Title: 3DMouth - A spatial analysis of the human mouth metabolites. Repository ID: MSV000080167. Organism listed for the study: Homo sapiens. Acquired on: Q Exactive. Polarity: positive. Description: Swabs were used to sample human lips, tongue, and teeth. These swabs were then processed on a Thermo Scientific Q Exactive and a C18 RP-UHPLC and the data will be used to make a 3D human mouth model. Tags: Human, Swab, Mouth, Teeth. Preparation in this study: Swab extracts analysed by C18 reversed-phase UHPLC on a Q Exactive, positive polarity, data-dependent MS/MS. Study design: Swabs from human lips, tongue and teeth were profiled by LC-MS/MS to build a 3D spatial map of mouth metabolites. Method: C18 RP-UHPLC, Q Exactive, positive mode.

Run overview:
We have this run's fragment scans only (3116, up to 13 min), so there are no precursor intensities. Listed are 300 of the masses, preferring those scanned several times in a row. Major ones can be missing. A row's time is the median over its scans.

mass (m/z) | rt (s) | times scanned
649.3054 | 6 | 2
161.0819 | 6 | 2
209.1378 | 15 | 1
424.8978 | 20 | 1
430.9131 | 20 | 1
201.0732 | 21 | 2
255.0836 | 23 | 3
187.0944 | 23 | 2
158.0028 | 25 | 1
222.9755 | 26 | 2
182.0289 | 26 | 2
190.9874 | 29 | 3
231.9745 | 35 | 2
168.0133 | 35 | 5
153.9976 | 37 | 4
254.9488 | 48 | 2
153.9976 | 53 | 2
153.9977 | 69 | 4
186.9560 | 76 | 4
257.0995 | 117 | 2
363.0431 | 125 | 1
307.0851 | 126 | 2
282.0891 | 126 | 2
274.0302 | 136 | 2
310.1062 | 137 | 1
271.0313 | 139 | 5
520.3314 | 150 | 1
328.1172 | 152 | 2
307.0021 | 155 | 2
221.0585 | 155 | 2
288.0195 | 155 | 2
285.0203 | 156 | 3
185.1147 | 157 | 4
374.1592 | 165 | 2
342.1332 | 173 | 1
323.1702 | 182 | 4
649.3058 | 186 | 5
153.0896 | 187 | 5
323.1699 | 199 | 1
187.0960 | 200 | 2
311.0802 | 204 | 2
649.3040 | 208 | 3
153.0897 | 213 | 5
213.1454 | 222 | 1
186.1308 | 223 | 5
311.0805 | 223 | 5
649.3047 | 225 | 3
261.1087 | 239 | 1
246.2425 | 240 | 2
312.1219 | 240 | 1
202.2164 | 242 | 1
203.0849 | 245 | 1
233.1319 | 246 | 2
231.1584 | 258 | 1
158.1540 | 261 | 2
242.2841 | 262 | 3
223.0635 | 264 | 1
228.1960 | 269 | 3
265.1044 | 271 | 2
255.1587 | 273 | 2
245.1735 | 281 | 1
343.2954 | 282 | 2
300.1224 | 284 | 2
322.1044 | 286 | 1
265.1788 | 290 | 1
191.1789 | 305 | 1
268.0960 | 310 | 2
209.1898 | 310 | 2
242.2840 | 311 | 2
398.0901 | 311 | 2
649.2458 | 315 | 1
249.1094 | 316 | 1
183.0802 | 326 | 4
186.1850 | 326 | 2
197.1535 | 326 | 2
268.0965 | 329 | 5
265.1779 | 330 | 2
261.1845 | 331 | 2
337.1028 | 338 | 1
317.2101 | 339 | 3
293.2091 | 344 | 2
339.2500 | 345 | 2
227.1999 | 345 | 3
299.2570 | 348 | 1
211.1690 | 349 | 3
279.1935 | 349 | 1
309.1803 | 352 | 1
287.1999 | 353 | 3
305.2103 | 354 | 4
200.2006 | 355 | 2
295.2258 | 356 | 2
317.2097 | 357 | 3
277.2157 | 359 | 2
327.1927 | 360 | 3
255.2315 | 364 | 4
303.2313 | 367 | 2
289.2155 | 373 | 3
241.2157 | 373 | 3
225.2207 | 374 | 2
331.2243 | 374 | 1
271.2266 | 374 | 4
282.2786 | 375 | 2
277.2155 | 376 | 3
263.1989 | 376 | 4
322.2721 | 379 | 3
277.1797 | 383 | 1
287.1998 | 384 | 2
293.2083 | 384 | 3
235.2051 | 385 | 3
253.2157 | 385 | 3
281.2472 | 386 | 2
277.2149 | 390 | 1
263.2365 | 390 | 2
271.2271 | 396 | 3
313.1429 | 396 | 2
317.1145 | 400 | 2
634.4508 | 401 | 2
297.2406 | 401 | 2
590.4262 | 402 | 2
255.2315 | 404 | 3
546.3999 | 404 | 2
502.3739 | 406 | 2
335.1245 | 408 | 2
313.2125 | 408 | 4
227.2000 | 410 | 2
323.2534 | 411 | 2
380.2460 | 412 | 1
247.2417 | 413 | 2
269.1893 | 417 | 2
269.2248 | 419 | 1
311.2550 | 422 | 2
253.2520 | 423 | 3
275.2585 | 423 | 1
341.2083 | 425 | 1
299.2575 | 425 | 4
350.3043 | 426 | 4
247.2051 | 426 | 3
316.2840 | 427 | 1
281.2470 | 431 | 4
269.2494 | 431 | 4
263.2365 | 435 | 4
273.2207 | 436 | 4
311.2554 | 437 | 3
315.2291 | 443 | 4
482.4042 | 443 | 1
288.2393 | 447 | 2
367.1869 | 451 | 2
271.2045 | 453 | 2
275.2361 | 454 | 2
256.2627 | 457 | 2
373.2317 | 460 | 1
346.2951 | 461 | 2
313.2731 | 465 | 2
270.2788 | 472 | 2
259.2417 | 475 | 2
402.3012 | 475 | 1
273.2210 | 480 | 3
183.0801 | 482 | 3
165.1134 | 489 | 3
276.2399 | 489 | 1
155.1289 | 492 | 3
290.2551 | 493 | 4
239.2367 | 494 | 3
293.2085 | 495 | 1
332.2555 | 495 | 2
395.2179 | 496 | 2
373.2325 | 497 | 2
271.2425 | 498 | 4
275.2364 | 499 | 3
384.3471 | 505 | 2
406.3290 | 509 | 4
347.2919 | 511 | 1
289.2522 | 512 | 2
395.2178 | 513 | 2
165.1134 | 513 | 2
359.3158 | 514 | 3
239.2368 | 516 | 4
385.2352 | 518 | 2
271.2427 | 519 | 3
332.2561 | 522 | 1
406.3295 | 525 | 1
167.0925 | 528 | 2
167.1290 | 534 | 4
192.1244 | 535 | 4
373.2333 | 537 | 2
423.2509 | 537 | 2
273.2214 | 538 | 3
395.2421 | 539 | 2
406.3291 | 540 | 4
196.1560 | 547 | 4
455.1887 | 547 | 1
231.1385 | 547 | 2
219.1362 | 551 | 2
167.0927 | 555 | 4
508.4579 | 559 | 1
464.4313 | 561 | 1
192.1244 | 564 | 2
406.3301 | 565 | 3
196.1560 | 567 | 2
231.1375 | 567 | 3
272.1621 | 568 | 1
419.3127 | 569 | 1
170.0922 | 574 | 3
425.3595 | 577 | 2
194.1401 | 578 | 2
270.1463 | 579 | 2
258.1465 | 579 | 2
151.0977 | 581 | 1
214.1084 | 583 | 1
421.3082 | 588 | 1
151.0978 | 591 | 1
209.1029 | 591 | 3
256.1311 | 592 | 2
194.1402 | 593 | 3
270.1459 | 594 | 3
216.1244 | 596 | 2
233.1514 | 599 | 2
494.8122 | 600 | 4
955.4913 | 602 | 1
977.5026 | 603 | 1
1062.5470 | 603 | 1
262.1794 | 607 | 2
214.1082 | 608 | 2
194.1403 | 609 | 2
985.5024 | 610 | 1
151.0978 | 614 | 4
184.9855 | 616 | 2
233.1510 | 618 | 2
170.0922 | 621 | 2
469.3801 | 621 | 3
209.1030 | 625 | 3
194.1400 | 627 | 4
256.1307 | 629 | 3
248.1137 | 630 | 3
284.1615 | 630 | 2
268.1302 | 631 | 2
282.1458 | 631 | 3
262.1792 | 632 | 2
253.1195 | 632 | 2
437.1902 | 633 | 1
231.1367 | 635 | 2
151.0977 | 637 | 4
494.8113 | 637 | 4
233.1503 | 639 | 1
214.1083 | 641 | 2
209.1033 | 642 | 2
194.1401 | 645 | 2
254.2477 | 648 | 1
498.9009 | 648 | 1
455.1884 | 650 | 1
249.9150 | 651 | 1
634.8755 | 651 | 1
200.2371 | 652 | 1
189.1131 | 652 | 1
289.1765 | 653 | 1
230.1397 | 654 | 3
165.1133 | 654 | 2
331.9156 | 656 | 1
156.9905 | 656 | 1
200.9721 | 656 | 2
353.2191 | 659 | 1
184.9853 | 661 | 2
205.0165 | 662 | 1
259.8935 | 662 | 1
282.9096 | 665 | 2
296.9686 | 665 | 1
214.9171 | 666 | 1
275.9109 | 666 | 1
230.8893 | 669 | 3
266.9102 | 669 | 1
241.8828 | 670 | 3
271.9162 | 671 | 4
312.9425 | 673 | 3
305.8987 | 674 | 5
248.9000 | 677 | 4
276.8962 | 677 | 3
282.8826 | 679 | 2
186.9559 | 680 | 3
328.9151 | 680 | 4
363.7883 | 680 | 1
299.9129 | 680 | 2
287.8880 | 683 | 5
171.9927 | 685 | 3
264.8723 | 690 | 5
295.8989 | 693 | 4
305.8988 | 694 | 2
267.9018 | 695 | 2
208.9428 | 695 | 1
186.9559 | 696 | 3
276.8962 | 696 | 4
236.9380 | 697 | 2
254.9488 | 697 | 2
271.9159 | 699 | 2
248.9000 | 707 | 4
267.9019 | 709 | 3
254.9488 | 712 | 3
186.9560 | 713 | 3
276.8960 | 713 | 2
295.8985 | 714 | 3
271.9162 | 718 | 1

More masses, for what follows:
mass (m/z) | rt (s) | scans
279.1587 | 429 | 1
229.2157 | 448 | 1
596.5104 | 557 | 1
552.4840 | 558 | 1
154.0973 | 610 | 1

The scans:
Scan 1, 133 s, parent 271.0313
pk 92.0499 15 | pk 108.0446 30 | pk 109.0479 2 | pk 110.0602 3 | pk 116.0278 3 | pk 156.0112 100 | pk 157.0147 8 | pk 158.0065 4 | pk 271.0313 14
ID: [M+H]+, C9H10N4O2S2, O=S(=O)(Nc1nnc(C)s1)c1ccc(N)cc1, sulfamethizole [level 2]. Class: Benzenoids > Benzene and substituted derivatives.
Peaks: m/z 92.0499 C6H6N+ (piece *c1ccc(N)cc1) | m/z 108.0446 C6H6NO+ loss of C3H5N3OS2 | m/z 116.0278 C3H6N3S+ loss of C6H5NO2S | m/z 271.0313 C9H11N4O2S2+ precursor

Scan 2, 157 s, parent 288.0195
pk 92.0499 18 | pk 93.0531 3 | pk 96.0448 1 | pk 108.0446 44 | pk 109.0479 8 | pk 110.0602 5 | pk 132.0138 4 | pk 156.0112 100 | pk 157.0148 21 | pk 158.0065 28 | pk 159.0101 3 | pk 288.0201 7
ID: [M+H]+ of C10H10ClN3O3S; best candidate, uncertain: Cc1onc(NS(=O)(=O)c2ccc(N)cc2)c1Cl.
Peaks: m/z 92.0499 C6H6N+ loss of C4H5ClN2O3S | m/z 108.0446 C6H6NO+ loss of C4H5ClN2O2S | m/z 110.0602 C6H8NO+ loss of C4H3ClN2O2S | m/z 156.0112 C6H6NO2S+ loss of C4H5ClN2O | m/z 288.0201 C10H11ClN3O3S+ precursor
Candidates for C10H10ClN3O3S [M+H]+, with the chance of each: Cc1onc(NS(=O)(=O)c2ccc(N)cc2)c1Cl, p=0.67 | other, p=0.33

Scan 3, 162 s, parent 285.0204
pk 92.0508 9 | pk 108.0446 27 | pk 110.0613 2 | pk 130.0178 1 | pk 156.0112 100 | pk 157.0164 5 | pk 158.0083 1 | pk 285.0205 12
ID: [M+H]+, C10H9ClN4O2S, Nc1ccc(S(=O)(=O)Nc2ccc(Cl)nn2)cc1, Sulfachloropyridazine [level 2]. Belongs to Benzenoids > Benzene and substituted derivatives.
Peaks: m/z 92.0508 C6H6N+ (piece *c1ccc(N)cc1) | m/z 108.0446 C6H6NO+ loss of C4H4ClN3OS | m/z 110.0613 C6H8NO+ loss of C4H2ClN3OS | m/z 130.0178 C4H5ClN3+ (piece *Nc1ccc(Cl)nn1) | m/z 285.0205 C10H10ClN4O2S+ precursor

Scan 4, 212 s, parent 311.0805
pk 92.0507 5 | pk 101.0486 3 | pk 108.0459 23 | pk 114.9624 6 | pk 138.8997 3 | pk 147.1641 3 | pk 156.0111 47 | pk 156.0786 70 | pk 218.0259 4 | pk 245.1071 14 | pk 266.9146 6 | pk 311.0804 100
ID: Neutral formula C12H14N4O4S ([M+H]+); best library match Sulfadimethoxine, SMILES COc1cc(NS(=O)(=O)c2ccc(N)cc2)nc(OC)n1. Compound class: Benzenoids > Benzene and substituted derivatives.
Peaks: m/z 108.0459 C6H6NO+ | m/z 156.0111 C4H4N4OS+• | m/z 311.0804 C12H15N4O4S+ precursor

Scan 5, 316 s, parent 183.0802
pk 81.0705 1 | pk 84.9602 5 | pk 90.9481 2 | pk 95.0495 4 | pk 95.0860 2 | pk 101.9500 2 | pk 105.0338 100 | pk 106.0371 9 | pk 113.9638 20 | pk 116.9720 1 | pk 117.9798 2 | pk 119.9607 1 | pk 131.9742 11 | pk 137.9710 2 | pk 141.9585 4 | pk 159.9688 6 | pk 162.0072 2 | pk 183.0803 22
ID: [M+H]+ of C13H10O: Benzophenone, O=C(c1ccccc1)c1ccccc1. Class: Benzene and substituted derivatives.
Peaks: m/z 95.0495 C6H7O+ loss of C7H4 | m/z 105.0338 C7H5O+ benzoyl | m/z 183.0803 C13H11O+ precursor
Candidates for C13H10O [M+H]+, with the chance of each: Benzophenone, O=C(c1ccccc1)c1ccccc1, p=0.95 | other, p=0.05

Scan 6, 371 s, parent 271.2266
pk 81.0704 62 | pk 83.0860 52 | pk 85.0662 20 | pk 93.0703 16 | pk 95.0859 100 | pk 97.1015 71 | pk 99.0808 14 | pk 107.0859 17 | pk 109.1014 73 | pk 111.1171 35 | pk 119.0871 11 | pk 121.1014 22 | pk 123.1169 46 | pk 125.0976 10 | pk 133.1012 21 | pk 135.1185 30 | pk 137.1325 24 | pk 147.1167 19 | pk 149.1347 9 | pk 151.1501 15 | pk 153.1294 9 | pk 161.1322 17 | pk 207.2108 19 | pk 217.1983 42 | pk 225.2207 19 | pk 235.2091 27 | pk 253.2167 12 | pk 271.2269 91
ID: C16H31O3+; most likely C16H30O3 as [M+H]+. No structure assigned.
Peaks: m/z 81.0704 C6H9+ loss of C10H22O3 | m/z 83.0860 C6H11+ loss of C10H20O3 | m/z 93.0703 C7H9+ | m/z 95.0859 C7H11+ loss of C9H20O3 | m/z 97.1015 C7H13+ loss of C9H18O3 | m/z 99.0808 C6H11O+ loss of C10H20O2 | m/z 107.0859 C8H11+ | m/z 109.1014 C8H13+ loss of C8H18O3 | m/z 111.1171 C8H15+ loss of C8H16O3 | m/z 121.1014 C9H13+ | m/z 123.1169 C9H15+ loss of C7H16O3 | m/z 125.0976 C8H13O+ loss of C8H18O2 | m/z 133.1012 C10H13+ | m/z 137.1325 C10H17+ loss of C6H14O3 | m/z 147.1167 C11H15+ | m/z 207.2108 C15H27+ loss of CH2O2 + H2O | m/z 253.2167 C16H29O2+ loss of H2O | m/z 271.2269 C16H31O3+ precursor

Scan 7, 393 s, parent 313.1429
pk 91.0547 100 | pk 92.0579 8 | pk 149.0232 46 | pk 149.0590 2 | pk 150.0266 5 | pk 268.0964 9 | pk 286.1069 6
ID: Likely Benzyl butyl phthalate, CCCCOC(=O)c1ccccc1C(=O)OCc1ccccc1 or a close isomer (C19H20O4, [M+H]+). Class: Benzene and substituted derivatives. This scan alone may not settle the call.
Peaks: m/z 91.0547 C7H7+ | m/z 149.0232 C8H5O3+ loss of C11H16O

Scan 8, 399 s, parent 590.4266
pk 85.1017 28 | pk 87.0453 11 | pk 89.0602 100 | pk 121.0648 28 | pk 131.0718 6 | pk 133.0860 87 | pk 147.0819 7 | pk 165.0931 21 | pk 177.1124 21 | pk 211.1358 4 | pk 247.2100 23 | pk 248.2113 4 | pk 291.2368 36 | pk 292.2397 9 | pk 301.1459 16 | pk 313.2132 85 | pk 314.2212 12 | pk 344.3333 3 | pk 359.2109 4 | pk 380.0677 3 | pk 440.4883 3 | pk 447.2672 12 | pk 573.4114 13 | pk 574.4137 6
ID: C31H60NO9+; most likely C31H56O9 as [M+NH4]+. No structure assigned. This scan alone may not settle the call.
Peaks: m/z 85.1017 C6H13+ | m/z 87.0453 C4H7O2+ | m/z 121.0648 C8H9O+ | m/z 131.0718 C6H11O3+ | m/z 147.0819 C10H11O+ | m/z 301.1459 C18H21O4+
Candidates for C31H56O9 [M+NH4]+, with the chance of each: CCCCCCCCCc1ccc(OCCOCCOCCOCCOCCOCCOCCOCCO)cc1, p=0.24 | CCCCCCC(C)(C)c1ccc(OCCOCCOCCOCCOCCOCCOCCOCCO)cc1, p=0.16 | other, p=0.60

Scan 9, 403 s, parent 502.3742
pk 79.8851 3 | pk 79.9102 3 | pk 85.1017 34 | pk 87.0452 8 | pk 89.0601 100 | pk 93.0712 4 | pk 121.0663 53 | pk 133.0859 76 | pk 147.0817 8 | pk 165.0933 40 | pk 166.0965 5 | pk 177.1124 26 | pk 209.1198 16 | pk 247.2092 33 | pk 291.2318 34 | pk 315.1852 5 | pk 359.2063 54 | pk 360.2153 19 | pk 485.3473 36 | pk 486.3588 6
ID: C27H52NO7+; most likely C27H48O7 as [M+NH4]+. No structure assigned. Class: Benzene and substituted derivatives.
Peaks: m/z 85.1017 C6H13+ | m/z 87.0452 C4H7O2+ | m/z 121.0663 C8H9O+ | m/z 147.0817 C10H11O+
Candidates for C27H48O7 [M+NH4]+, with the chance of each: CCCCCCC(C)(C)c1ccc(OCCOCCOCCOCCOCCOCCO)cc1, p=0.21 | CCCCCCCCCc1ccc(OCCOCCOCCOCCOCCOCCO)cc1, p=0.14 | other, p=0.65

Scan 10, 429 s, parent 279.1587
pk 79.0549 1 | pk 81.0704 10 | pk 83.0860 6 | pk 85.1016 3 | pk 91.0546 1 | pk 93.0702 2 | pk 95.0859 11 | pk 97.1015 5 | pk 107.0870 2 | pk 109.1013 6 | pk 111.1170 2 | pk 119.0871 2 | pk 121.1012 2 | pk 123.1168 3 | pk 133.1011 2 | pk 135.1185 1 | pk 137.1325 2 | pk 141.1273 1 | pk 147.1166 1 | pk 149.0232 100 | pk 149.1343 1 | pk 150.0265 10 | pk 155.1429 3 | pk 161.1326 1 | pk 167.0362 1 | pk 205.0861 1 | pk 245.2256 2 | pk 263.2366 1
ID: [M+H]+ of C16H22O4; a weak lead is Dibutyl phthalate, CCCCOC(=O)c1ccccc1C(=O)OCCCC or something close to it. Class: Benzene and substituted derivatives.
Peaks: m/z 81.0704 C6H9+ loss of C10H14O4 | m/z 83.0860 C6H11+ loss of C10H12O4 | m/z 95.0859 C7H11+ loss of C9H12O4 | m/z 97.1015 C7H13+ loss of C9H10O4 | m/z 109.1013 C8H13+ loss of C8H10O4 | m/z 149.0232 C8H5O3+ loss of C8H18O

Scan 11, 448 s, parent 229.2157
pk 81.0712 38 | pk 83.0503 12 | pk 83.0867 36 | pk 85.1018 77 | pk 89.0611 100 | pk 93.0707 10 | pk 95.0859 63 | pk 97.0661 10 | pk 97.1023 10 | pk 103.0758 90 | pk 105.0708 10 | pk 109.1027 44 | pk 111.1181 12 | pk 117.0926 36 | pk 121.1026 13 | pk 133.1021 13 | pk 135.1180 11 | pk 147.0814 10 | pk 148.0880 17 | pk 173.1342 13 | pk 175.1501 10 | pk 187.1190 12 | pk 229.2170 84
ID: A weak lead: FA 14:0, C14H28O2, [M+H]+. This scan alone may not settle the call.
Peaks: m/z 81.0712 C6H9+ | m/z 83.0503 C5H7O+ | m/z 83.0867 C6H11+ loss of C8H18O2 | m/z 85.1018 C6H13+ loss of C8H16O2 | m/z 93.0707 C7H9+ | m/z 95.0859 C7H11+ | m/z 97.0661 C6H9O+ | m/z 97.1023 C7H13+ loss of C7H16O2 | m/z 103.0758 C5H11O2+ loss of C9H18 | m/z 109.1027 C8H13+ | m/z 111.1181 C8H15+ loss of C6H14O2 | m/z 121.1026 C9H13+ | m/z 229.2170 C14H29O2+ precursor

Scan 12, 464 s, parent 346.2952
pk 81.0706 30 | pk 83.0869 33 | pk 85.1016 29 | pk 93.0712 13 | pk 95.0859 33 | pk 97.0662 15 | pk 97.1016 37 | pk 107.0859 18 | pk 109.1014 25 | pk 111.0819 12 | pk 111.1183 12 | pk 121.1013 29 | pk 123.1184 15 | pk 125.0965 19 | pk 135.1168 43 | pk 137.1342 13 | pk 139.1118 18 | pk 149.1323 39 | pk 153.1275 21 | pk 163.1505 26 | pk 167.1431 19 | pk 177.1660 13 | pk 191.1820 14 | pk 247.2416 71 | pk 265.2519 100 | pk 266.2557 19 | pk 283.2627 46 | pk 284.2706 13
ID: C19H40NO4+; most likely C19H36O4 as [M+NH4]+. No structure assigned. Class: Fatty Acyls.
Peaks: m/z 81.0706 C6H9+ | m/z 83.0869 C6H11+ | m/z 85.1016 C6H13+ | m/z 93.0712 C7H9+ | m/z 95.0859 C7H11+ | m/z 97.0662 C6H9O+ | m/z 97.1016 C7H13+ | m/z 107.0859 C8H11+ | m/z 109.1014 C8H13+ | m/z 111.0819 C7H11O+ | m/z 111.1183 C8H15+ | m/z 121.1013 C9H13+ | m/z 123.1184 C9H15+ | m/z 125.0965 C8H13O+ | m/z 135.1168 C10H15+ | m/z 139.1118 C9H15O+ | m/z 149.1323 C11H17+ | m/z 153.1275 C10H17O+ | m/z 167.1431 C11H19O+

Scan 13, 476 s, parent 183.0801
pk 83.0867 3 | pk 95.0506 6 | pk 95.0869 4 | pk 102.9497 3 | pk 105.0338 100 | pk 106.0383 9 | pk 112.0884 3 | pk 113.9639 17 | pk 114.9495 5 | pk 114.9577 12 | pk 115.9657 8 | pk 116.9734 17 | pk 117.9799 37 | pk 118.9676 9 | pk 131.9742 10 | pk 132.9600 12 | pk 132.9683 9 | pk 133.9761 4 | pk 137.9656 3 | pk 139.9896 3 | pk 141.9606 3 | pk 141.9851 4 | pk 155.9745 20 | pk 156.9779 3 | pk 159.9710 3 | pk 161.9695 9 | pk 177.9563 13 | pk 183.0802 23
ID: [M+H]+ of C13H10O, probably Benzophenone, O=C(c1ccccc1)c1ccccc1. Some main peaks are unassigned, so the spectrum may be mixed.

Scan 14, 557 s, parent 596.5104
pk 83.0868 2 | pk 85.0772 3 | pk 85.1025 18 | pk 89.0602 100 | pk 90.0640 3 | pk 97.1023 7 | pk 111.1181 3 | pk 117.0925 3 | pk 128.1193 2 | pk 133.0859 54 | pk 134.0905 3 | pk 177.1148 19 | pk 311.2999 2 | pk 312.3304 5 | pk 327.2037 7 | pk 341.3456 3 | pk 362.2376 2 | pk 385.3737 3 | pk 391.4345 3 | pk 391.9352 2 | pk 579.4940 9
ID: [M+NH4]+ of C32H66O8; a weak lead is CCCCCCCCCCCCCCCCCCOCCOCCOCCOCCOCCOCCOCCO or something close to it. Class: Organooxygen compounds.
Peaks: m/z 85.1025 C6H13+ | m/z 97.1023 C7H13+ | m/z 327.2037 C14H31O8+

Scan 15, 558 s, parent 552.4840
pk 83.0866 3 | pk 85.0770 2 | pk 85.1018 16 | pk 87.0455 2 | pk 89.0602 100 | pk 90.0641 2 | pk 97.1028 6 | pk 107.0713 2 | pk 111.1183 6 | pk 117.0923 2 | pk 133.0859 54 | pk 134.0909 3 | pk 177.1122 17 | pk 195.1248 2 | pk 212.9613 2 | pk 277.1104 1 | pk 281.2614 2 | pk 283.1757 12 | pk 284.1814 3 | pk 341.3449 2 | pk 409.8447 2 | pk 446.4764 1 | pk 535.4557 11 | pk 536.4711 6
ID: [M+NH4]+ of C30H62O7; a weak lead is CCCCCCCCCCCCCCCCCCOCCOCCOCCOCCOCCOCCO or something close to it. Class: Organooxygen compounds.
Peaks: m/z 85.1018 C6H13+ | m/z 111.1183 C8H15+ | m/z 283.1757 C12H27O7+

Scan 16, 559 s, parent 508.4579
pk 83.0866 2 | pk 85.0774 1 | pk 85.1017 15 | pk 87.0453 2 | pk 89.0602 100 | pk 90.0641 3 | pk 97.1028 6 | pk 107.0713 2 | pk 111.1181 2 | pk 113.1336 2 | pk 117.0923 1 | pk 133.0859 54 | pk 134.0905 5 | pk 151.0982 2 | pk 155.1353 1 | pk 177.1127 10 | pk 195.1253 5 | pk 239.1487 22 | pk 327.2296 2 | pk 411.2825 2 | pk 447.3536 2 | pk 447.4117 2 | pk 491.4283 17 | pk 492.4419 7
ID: [M+NH4]+ of C28H58O6; a weak lead is 2-[2-[2-[2-(2-octadecoxyethoxy)ethoxy]ethoxy]ethoxy]ethanol, CCCCCCCCCCCCCCCCCCOCCOCCOCCOCCOCCO or something close to it. Class: Organooxygen compounds.
Peaks: m/z 85.1017 C6H13+

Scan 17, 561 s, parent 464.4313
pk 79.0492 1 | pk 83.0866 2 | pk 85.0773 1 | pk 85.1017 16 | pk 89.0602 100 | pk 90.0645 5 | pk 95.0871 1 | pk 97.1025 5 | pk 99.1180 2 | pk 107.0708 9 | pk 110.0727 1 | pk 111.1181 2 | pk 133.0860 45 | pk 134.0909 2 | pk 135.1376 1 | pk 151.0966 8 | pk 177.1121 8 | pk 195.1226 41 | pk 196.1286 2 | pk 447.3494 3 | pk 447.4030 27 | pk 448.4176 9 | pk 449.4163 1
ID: [M+NH4]+ of C26H54O5; a weak lead is 2-[2-[2-(2-octadecoxyethoxy)ethoxy]ethoxy]ethanol, CCCCCCCCCCCCCCCCCCOCCOCCOCCOCCO or something close to it. Class: Organooxygen compounds.
Peaks: m/z 85.1017 C6H13+ | m/z 97.1025 C7H13+ | m/z 107.0708 C4H11O3+ | m/z 151.0966 C6H15O4+

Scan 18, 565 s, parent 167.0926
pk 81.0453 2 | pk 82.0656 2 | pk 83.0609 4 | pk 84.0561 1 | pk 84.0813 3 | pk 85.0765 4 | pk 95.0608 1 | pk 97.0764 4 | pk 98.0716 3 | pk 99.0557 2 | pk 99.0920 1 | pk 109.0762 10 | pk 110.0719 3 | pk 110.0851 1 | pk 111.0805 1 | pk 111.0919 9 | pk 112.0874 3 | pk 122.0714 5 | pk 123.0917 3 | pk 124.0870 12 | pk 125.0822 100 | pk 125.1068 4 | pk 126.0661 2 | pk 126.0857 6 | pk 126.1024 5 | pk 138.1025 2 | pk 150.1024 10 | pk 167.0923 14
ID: C7H11N4O+; most likely C7H10N4O as [M+H]+. No structure assigned. Class: Organonitrogen compounds.
Peaks: m/z 109.0762 C6H9N2+ loss of CH2N2O | m/z 111.0919 C6H11N2+ loss of CN2O | m/z 122.0714 C6H8N3+ loss of CH3NO | m/z 124.0870 C6H10N3+ loss of HNCO | m/z 125.0822 C5H9N4+ loss of C2H2O | m/z 167.0923 C7H11N4O+ precursor
Candidates for C7H10N4O [M+H]+, with the chance of each: CC(=O)Nc1nc(C)nc(C)n1 (in silico), p=0.06 | CC(=O)Nc1nnc(C)c(C)n1 (in silico), p=0.05 | N-[6-(methylamino)pyrimidin-4-yl]acetamide, CNc1cc(NC(C)=O)ncn1, p=0.04 | other, p=0.85

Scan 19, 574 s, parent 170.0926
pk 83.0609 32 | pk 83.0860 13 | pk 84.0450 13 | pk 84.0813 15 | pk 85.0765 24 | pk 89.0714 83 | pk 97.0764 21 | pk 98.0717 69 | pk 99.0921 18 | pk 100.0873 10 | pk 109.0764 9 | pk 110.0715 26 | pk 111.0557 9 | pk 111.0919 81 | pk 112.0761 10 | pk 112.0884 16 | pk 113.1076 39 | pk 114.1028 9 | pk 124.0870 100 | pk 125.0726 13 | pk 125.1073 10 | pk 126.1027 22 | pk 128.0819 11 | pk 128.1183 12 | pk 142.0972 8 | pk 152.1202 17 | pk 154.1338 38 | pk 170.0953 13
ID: C7H12N3O2+; most likely C7H11N3O2 as [M+H]+. No structure assigned.
Peaks: m/z 83.0609 C4H7N2+ loss of C3H5NO2 | m/z 83.0860 C6H11+ loss of CHN3O2 | m/z 84.0450 C4H6NO+ loss of C3H6N2O | m/z 84.0813 C5H10N+ loss of C2H2N2O2 | m/z 85.0765 C4H9N2+ loss of C3H3NO2 | m/z 89.0714 C3H9N2O+ loss of C4H3NO | m/z 97.0764 C5H9N2+ loss of C2H3NO2 | m/z 98.0717 C4H8N3+ loss of C3H4O2 | m/z 99.0921 C5H11N2+ loss of C2HNO2 | m/z 100.0873 C4H10N3+ loss of C3H2O2 | m/z 109.0764 C6H9N2+ loss of CH3NO2 | m/z 110.0715 C5H8N3+ loss of C2H4O2 | m/z 111.0557 C5H7N2O+ loss of C2H5NO | m/z 111.0919 C6H11N2+ loss of CHNO2 | m/z 112.0761 C6H10NO+ loss of CH2N2O | m/z 114.1028 C5H12N3+ loss of C2O2 | m/z 124.0870 C6H10N3+ loss of CH2O2 | m/z 126.1027 C6H12N3+ loss of CO2 | m/z 128.0819 C5H10N3O+ loss of C2H2O | m/z 142.0972 C6H12N3O+ loss of CO

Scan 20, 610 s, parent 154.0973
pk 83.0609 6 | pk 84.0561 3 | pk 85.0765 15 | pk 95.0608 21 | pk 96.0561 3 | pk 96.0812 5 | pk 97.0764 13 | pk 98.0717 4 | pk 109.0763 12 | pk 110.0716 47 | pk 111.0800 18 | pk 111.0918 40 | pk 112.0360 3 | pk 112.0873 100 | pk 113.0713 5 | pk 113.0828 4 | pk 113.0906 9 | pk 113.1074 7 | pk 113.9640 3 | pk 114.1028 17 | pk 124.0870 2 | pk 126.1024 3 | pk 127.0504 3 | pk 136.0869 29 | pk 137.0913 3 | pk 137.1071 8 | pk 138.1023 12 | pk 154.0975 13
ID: [M+H]+ of C7H11N3O; best candidate, uncertain: N-Acetylhistamine, CC(=O)NCCc1c[nH]cn1.
Peaks: m/z 83.0609 C4H7N2+ loss of C3H5NO | m/z 85.0765 C4H9N2+ loss of C3H3NO | m/z 95.0608 C5H7N2+ loss of C2H5NO | m/z 96.0812 C6H10N+ loss of CH2N2O | m/z 97.0764 C5H9N2+ loss of C2H3NO | m/z 109.0763 C6H9N2+ loss of CH3NO | m/z 110.0716 C5H8N3+ loss of C2H4O | m/z 111.0918 C6H11N2+ loss of HNCO | m/z 112.0873 C5H10N3+ loss of C2H2O | m/z 113.0713 C5H9N2O+ loss of C2H3N | m/z 136.0869 C7H10N3+ loss of H2O | m/z 154.0975 C7H12N3O+ precursor
Candidates for C7H11N3O [M+H]+, with the chance of each: N-Acetylhistamine, CC(=O)NCCc1c[nH]cn1, p=0.56 | other, p=0.44

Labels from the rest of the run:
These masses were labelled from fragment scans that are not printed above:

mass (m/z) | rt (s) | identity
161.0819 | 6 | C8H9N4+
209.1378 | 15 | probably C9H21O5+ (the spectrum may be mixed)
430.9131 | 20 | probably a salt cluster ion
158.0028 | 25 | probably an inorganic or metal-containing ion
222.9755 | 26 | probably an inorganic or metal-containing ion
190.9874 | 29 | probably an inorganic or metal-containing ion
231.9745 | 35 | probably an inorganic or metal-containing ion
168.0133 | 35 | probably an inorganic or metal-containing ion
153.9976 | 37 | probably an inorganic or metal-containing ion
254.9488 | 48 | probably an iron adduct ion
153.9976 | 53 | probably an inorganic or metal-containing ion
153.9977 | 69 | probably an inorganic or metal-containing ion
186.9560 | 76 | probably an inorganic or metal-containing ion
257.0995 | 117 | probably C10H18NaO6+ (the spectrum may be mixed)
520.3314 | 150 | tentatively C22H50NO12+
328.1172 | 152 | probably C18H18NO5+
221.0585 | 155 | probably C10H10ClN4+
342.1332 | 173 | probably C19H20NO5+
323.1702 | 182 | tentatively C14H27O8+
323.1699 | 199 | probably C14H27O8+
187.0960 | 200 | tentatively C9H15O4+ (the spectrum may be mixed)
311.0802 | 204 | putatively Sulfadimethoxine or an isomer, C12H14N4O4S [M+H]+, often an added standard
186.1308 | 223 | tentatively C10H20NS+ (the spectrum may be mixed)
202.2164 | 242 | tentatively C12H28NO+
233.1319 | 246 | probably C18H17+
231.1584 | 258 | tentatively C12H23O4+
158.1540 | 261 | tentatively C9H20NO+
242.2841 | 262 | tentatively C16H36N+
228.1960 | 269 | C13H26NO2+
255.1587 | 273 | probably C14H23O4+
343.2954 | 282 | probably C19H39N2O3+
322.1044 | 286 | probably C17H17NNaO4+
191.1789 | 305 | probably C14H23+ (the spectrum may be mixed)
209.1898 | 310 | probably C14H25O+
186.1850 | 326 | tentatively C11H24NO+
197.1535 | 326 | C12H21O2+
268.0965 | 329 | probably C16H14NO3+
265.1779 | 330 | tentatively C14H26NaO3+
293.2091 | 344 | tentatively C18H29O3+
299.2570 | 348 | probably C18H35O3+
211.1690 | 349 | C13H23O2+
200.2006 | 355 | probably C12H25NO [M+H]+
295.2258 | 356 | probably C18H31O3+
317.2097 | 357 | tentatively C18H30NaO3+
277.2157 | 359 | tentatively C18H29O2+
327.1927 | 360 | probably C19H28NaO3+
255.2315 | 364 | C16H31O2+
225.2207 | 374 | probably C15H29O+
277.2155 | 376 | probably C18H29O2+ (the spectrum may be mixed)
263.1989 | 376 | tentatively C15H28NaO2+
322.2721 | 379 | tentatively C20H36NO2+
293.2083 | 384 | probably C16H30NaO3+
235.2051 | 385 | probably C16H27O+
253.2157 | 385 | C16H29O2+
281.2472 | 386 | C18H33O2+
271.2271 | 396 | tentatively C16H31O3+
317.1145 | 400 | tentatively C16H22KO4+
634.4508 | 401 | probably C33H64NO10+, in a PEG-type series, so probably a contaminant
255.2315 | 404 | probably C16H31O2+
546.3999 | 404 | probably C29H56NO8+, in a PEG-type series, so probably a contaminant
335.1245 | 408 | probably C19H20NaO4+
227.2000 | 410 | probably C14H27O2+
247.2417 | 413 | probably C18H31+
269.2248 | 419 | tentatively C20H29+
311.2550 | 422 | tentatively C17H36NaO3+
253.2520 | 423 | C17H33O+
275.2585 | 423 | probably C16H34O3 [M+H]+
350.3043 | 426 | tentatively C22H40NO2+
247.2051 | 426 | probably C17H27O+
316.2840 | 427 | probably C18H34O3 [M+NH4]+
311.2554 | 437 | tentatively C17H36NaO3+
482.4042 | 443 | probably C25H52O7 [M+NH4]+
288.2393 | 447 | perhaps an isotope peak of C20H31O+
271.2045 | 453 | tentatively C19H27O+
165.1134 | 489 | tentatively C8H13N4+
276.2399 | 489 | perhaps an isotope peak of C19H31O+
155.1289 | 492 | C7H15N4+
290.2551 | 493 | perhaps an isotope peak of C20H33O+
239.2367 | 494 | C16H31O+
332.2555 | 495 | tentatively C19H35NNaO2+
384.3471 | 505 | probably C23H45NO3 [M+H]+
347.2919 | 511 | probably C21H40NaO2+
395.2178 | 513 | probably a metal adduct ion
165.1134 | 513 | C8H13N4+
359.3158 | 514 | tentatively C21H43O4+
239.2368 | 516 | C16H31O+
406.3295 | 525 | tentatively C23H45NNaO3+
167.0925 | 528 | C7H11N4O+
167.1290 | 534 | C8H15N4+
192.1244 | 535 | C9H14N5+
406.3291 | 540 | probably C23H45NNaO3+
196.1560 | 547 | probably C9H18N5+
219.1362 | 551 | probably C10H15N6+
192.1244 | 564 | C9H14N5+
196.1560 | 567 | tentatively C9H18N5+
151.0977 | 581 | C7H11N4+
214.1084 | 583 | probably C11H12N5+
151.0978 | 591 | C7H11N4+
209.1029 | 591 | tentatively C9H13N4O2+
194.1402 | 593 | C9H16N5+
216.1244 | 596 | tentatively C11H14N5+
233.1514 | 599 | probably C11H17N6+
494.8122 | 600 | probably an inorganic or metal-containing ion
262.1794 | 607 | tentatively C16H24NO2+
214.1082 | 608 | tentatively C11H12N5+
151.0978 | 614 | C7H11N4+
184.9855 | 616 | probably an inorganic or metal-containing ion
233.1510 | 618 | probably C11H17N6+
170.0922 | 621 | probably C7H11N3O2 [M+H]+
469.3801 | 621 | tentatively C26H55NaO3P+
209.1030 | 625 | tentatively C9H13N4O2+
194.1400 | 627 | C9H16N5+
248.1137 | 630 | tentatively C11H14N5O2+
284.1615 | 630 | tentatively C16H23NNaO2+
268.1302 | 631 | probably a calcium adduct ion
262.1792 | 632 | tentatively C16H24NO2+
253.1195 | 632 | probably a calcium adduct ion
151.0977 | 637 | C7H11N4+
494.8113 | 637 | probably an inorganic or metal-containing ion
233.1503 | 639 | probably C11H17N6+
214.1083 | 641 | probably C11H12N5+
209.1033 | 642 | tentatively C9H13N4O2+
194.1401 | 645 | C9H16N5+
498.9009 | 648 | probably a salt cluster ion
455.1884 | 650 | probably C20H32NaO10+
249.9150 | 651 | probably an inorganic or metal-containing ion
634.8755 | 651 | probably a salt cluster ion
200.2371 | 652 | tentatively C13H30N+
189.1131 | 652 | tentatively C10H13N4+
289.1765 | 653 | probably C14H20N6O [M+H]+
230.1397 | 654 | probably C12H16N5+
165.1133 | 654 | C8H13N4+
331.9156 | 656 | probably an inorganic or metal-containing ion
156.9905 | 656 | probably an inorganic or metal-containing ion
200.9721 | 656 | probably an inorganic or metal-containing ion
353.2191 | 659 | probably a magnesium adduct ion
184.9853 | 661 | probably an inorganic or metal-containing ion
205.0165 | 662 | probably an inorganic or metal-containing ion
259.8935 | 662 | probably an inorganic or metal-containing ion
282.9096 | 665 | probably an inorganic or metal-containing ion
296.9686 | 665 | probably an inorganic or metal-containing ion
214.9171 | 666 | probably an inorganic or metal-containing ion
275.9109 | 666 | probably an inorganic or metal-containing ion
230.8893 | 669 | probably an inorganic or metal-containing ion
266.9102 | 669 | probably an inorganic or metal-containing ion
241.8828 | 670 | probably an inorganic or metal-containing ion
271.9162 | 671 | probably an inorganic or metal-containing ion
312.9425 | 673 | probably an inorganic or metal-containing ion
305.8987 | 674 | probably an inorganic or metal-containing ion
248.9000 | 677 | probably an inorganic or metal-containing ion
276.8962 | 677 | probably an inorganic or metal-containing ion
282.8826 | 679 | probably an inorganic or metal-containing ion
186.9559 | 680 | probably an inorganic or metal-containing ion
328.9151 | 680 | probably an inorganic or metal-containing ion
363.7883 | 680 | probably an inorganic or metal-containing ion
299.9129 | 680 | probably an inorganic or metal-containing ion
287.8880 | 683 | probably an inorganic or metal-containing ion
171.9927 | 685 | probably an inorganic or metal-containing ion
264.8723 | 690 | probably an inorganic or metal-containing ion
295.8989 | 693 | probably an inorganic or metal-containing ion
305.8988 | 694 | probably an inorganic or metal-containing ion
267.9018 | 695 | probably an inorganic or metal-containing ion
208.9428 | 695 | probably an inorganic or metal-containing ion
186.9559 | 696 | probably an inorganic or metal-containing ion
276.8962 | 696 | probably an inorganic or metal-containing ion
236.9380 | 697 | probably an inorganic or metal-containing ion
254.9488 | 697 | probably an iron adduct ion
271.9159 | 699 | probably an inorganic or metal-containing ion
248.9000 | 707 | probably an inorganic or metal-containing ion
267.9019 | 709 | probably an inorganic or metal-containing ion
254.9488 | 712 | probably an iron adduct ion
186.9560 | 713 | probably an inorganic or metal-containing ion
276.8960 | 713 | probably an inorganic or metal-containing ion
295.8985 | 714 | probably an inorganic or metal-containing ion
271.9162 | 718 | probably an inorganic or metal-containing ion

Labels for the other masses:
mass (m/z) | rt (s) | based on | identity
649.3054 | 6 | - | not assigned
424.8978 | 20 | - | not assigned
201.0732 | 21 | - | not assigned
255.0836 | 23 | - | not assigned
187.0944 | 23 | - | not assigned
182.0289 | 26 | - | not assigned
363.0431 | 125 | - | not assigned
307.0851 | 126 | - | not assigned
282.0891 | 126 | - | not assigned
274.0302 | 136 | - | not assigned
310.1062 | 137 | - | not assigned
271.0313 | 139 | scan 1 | putatively sulfamethizole, C9H10N4O2S2 [M+H]+, often an added standard
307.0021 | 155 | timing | probably [M+Na]+ of the molecule that gives 285.0203 (putatively Sulfachloropyridazine), often an added standard
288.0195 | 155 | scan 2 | tentatively Cc1onc(NS(=O)(=O)c2ccc(N)cc2)c1Cl, C10H10ClN3O3S [M+H]+, often an added standard
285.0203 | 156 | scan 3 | putatively Sulfachloropyridazine, C10H9ClN4O2S [M+H]+, often an added standard
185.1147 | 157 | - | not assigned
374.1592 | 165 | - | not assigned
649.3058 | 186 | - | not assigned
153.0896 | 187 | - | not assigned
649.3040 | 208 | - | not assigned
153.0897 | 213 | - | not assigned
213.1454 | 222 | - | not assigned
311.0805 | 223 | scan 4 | putatively Sulfadimethoxine, C12H14N4O4S [M+H]+, often an added standard
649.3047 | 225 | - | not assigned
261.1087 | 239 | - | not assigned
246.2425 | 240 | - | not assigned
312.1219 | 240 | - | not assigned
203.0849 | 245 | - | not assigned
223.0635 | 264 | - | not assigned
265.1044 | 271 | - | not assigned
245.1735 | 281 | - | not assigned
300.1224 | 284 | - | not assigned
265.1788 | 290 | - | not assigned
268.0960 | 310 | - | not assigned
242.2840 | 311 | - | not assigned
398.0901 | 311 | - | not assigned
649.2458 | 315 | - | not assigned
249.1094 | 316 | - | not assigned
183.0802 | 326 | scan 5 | Benzophenone, C13H10O [M+H]+, usually a lab contaminant
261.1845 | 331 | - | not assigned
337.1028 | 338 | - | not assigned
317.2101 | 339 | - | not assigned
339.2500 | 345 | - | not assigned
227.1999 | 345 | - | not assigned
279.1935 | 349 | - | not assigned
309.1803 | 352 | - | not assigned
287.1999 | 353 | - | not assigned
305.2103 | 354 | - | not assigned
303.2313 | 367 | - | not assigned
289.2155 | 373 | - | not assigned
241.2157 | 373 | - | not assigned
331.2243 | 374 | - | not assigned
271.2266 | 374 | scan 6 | probably C16H30O3 [M+H]+
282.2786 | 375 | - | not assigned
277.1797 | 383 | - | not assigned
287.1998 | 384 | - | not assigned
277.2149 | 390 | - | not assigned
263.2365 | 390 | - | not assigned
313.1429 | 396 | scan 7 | likely Benzyl butyl phthalate or an isomer, C19H20O4 [M+H]+, usually a lab contaminant
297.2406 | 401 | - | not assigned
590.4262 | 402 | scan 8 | probably C31H56O9 [M+NH4]+, in a PEG-type series, so probably a contaminant
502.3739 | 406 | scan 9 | probably C27H48O7 [M+NH4]+, in a PEG-type series, so probably a contaminant
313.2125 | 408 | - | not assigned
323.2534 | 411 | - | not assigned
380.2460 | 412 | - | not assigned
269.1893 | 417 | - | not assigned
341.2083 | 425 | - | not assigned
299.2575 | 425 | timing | probably [M+H]+ of the molecule that gives 316.2840 (C18H34O3)
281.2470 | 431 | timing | probably [M+H-H2O]+ of the molecule that gives 316.2840 (C18H34O3)
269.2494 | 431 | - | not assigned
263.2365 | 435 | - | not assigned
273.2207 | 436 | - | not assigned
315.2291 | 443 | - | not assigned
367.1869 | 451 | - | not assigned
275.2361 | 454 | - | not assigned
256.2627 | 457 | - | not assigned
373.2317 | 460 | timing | probably [M+2Na-H]+ of the molecule that gives 346.2951 (C19H36O4)
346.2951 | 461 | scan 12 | probably C19H36O4 [M+NH4]+
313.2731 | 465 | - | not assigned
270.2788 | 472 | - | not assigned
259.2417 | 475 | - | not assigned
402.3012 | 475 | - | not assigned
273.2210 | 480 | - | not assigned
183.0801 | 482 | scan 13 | likely Benzophenone, C13H10O [M+H]+ (the spectrum may be mixed), usually a lab contaminant
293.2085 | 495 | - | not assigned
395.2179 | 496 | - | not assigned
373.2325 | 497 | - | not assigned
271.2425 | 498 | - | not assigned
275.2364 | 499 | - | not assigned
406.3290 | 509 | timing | probably [M+Na]+ of the molecule that gives 384.3471 (C23H45NO3)
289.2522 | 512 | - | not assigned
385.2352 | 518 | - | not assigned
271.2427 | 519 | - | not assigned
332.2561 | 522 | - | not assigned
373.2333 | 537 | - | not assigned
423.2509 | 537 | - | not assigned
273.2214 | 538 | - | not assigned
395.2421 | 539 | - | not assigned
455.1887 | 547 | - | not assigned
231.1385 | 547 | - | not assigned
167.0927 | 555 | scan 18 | probably C7H10N4O [M+H]+
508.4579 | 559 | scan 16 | tentatively 2-[2-[2-[2-(2-octadecoxyethoxy)ethoxy]ethoxy]ethoxy]ethanol or an isomer, C28H58O6 [M+NH4]+, usually a lab contaminant
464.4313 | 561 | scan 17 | tentatively 2-[2-[2-(2-octadecoxyethoxy)ethoxy]ethoxy]ethanol or an isomer, C26H54O5 [M+NH4]+, usually a lab contaminant
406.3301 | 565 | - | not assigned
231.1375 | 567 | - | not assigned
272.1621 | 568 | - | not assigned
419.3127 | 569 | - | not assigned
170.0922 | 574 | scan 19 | probably C7H11N3O2 [M+H]+
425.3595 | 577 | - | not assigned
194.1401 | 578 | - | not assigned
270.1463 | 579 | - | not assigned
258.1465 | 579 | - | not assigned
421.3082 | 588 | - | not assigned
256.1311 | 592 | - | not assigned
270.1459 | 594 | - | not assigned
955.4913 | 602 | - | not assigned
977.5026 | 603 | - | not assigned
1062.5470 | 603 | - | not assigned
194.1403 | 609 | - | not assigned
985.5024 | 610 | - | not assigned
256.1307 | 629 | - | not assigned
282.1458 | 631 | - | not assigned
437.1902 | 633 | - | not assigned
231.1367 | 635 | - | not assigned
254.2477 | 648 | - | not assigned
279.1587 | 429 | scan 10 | tentatively Dibutyl phthalate or an isomer, C16H22O4 [M+H]+, usually a lab contaminant
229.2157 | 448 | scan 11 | tentatively FA 14:0, C14H28O2 [M+H]+
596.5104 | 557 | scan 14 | tentatively CCCCCCCCCCCCCCCCCCOCCOCCOCCOCCOCCOCCOCCO or an isomer, C32H66O8 [M+NH4]+, usually a lab contaminant
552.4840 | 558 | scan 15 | tentatively CCCCCCCCCCCCCCCCCCOCCOCCOCCOCCOCCOCCO or an isomer, C30H62O7 [M+NH4]+, usually a lab contaminant
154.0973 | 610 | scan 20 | tentatively N-Acetylhistamine, C7H11N3O [M+H]+

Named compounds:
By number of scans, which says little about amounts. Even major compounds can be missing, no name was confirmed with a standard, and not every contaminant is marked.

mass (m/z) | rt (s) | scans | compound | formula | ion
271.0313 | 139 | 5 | putatively sulfamethizole, often an added standard | C9H10N4O2S2 | [M+H]+
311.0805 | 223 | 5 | putatively Sulfadimethoxine, often an added standard | C12H14N4O4S | [M+H]+
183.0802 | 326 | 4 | Benzophenone, usually a lab contaminant | C13H10O | [M+H]+
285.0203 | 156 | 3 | putatively Sulfachloropyridazine, often an added standard | C10H9ClN4O2S | [M+H]+
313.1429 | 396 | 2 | likely Benzyl butyl phthalate or an isomer, usually a lab contaminant | C19H20O4 | [M+H]+
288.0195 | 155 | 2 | tentatively Cc1onc(NS(=O)(=O)c2ccc(N)cc2)c1Cl, often an added standard | C10H10ClN3O3S | [M+H]+
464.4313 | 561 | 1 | tentatively 2-[2-[2-(2-octadecoxyethoxy)ethoxy]ethoxy]ethanol or an isomer, usually a lab contaminant | C26H54O5 | [M+NH4]+
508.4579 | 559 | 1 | tentatively 2-[2-[2-[2-(2-octadecoxyethoxy)ethoxy]ethoxy]ethoxy]ethanol or an isomer, usually a lab contaminant | C28H58O6 | [M+NH4]+
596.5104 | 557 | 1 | tentatively CCCCCCCCCCCCCCCCCCOCCOCCOCCOCCOCCOCCOCCO or an isomer, usually a lab contaminant | C32H66O8 | [M+NH4]+
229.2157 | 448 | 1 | tentatively FA 14:0 | C14H28O2 | [M+H]+
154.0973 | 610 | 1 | tentatively N-Acetylhistamine | C7H11N3O | [M+H]+
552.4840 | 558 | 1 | tentatively CCCCCCCCCCCCCCCCCCOCCOCCOCCOCCOCCOCCO or an isomer, usually a lab contaminant | C30H62O7 | [M+NH4]+
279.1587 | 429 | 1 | tentatively Dibutyl phthalate or an isomer, usually a lab contaminant | C16H22O4 | [M+H]+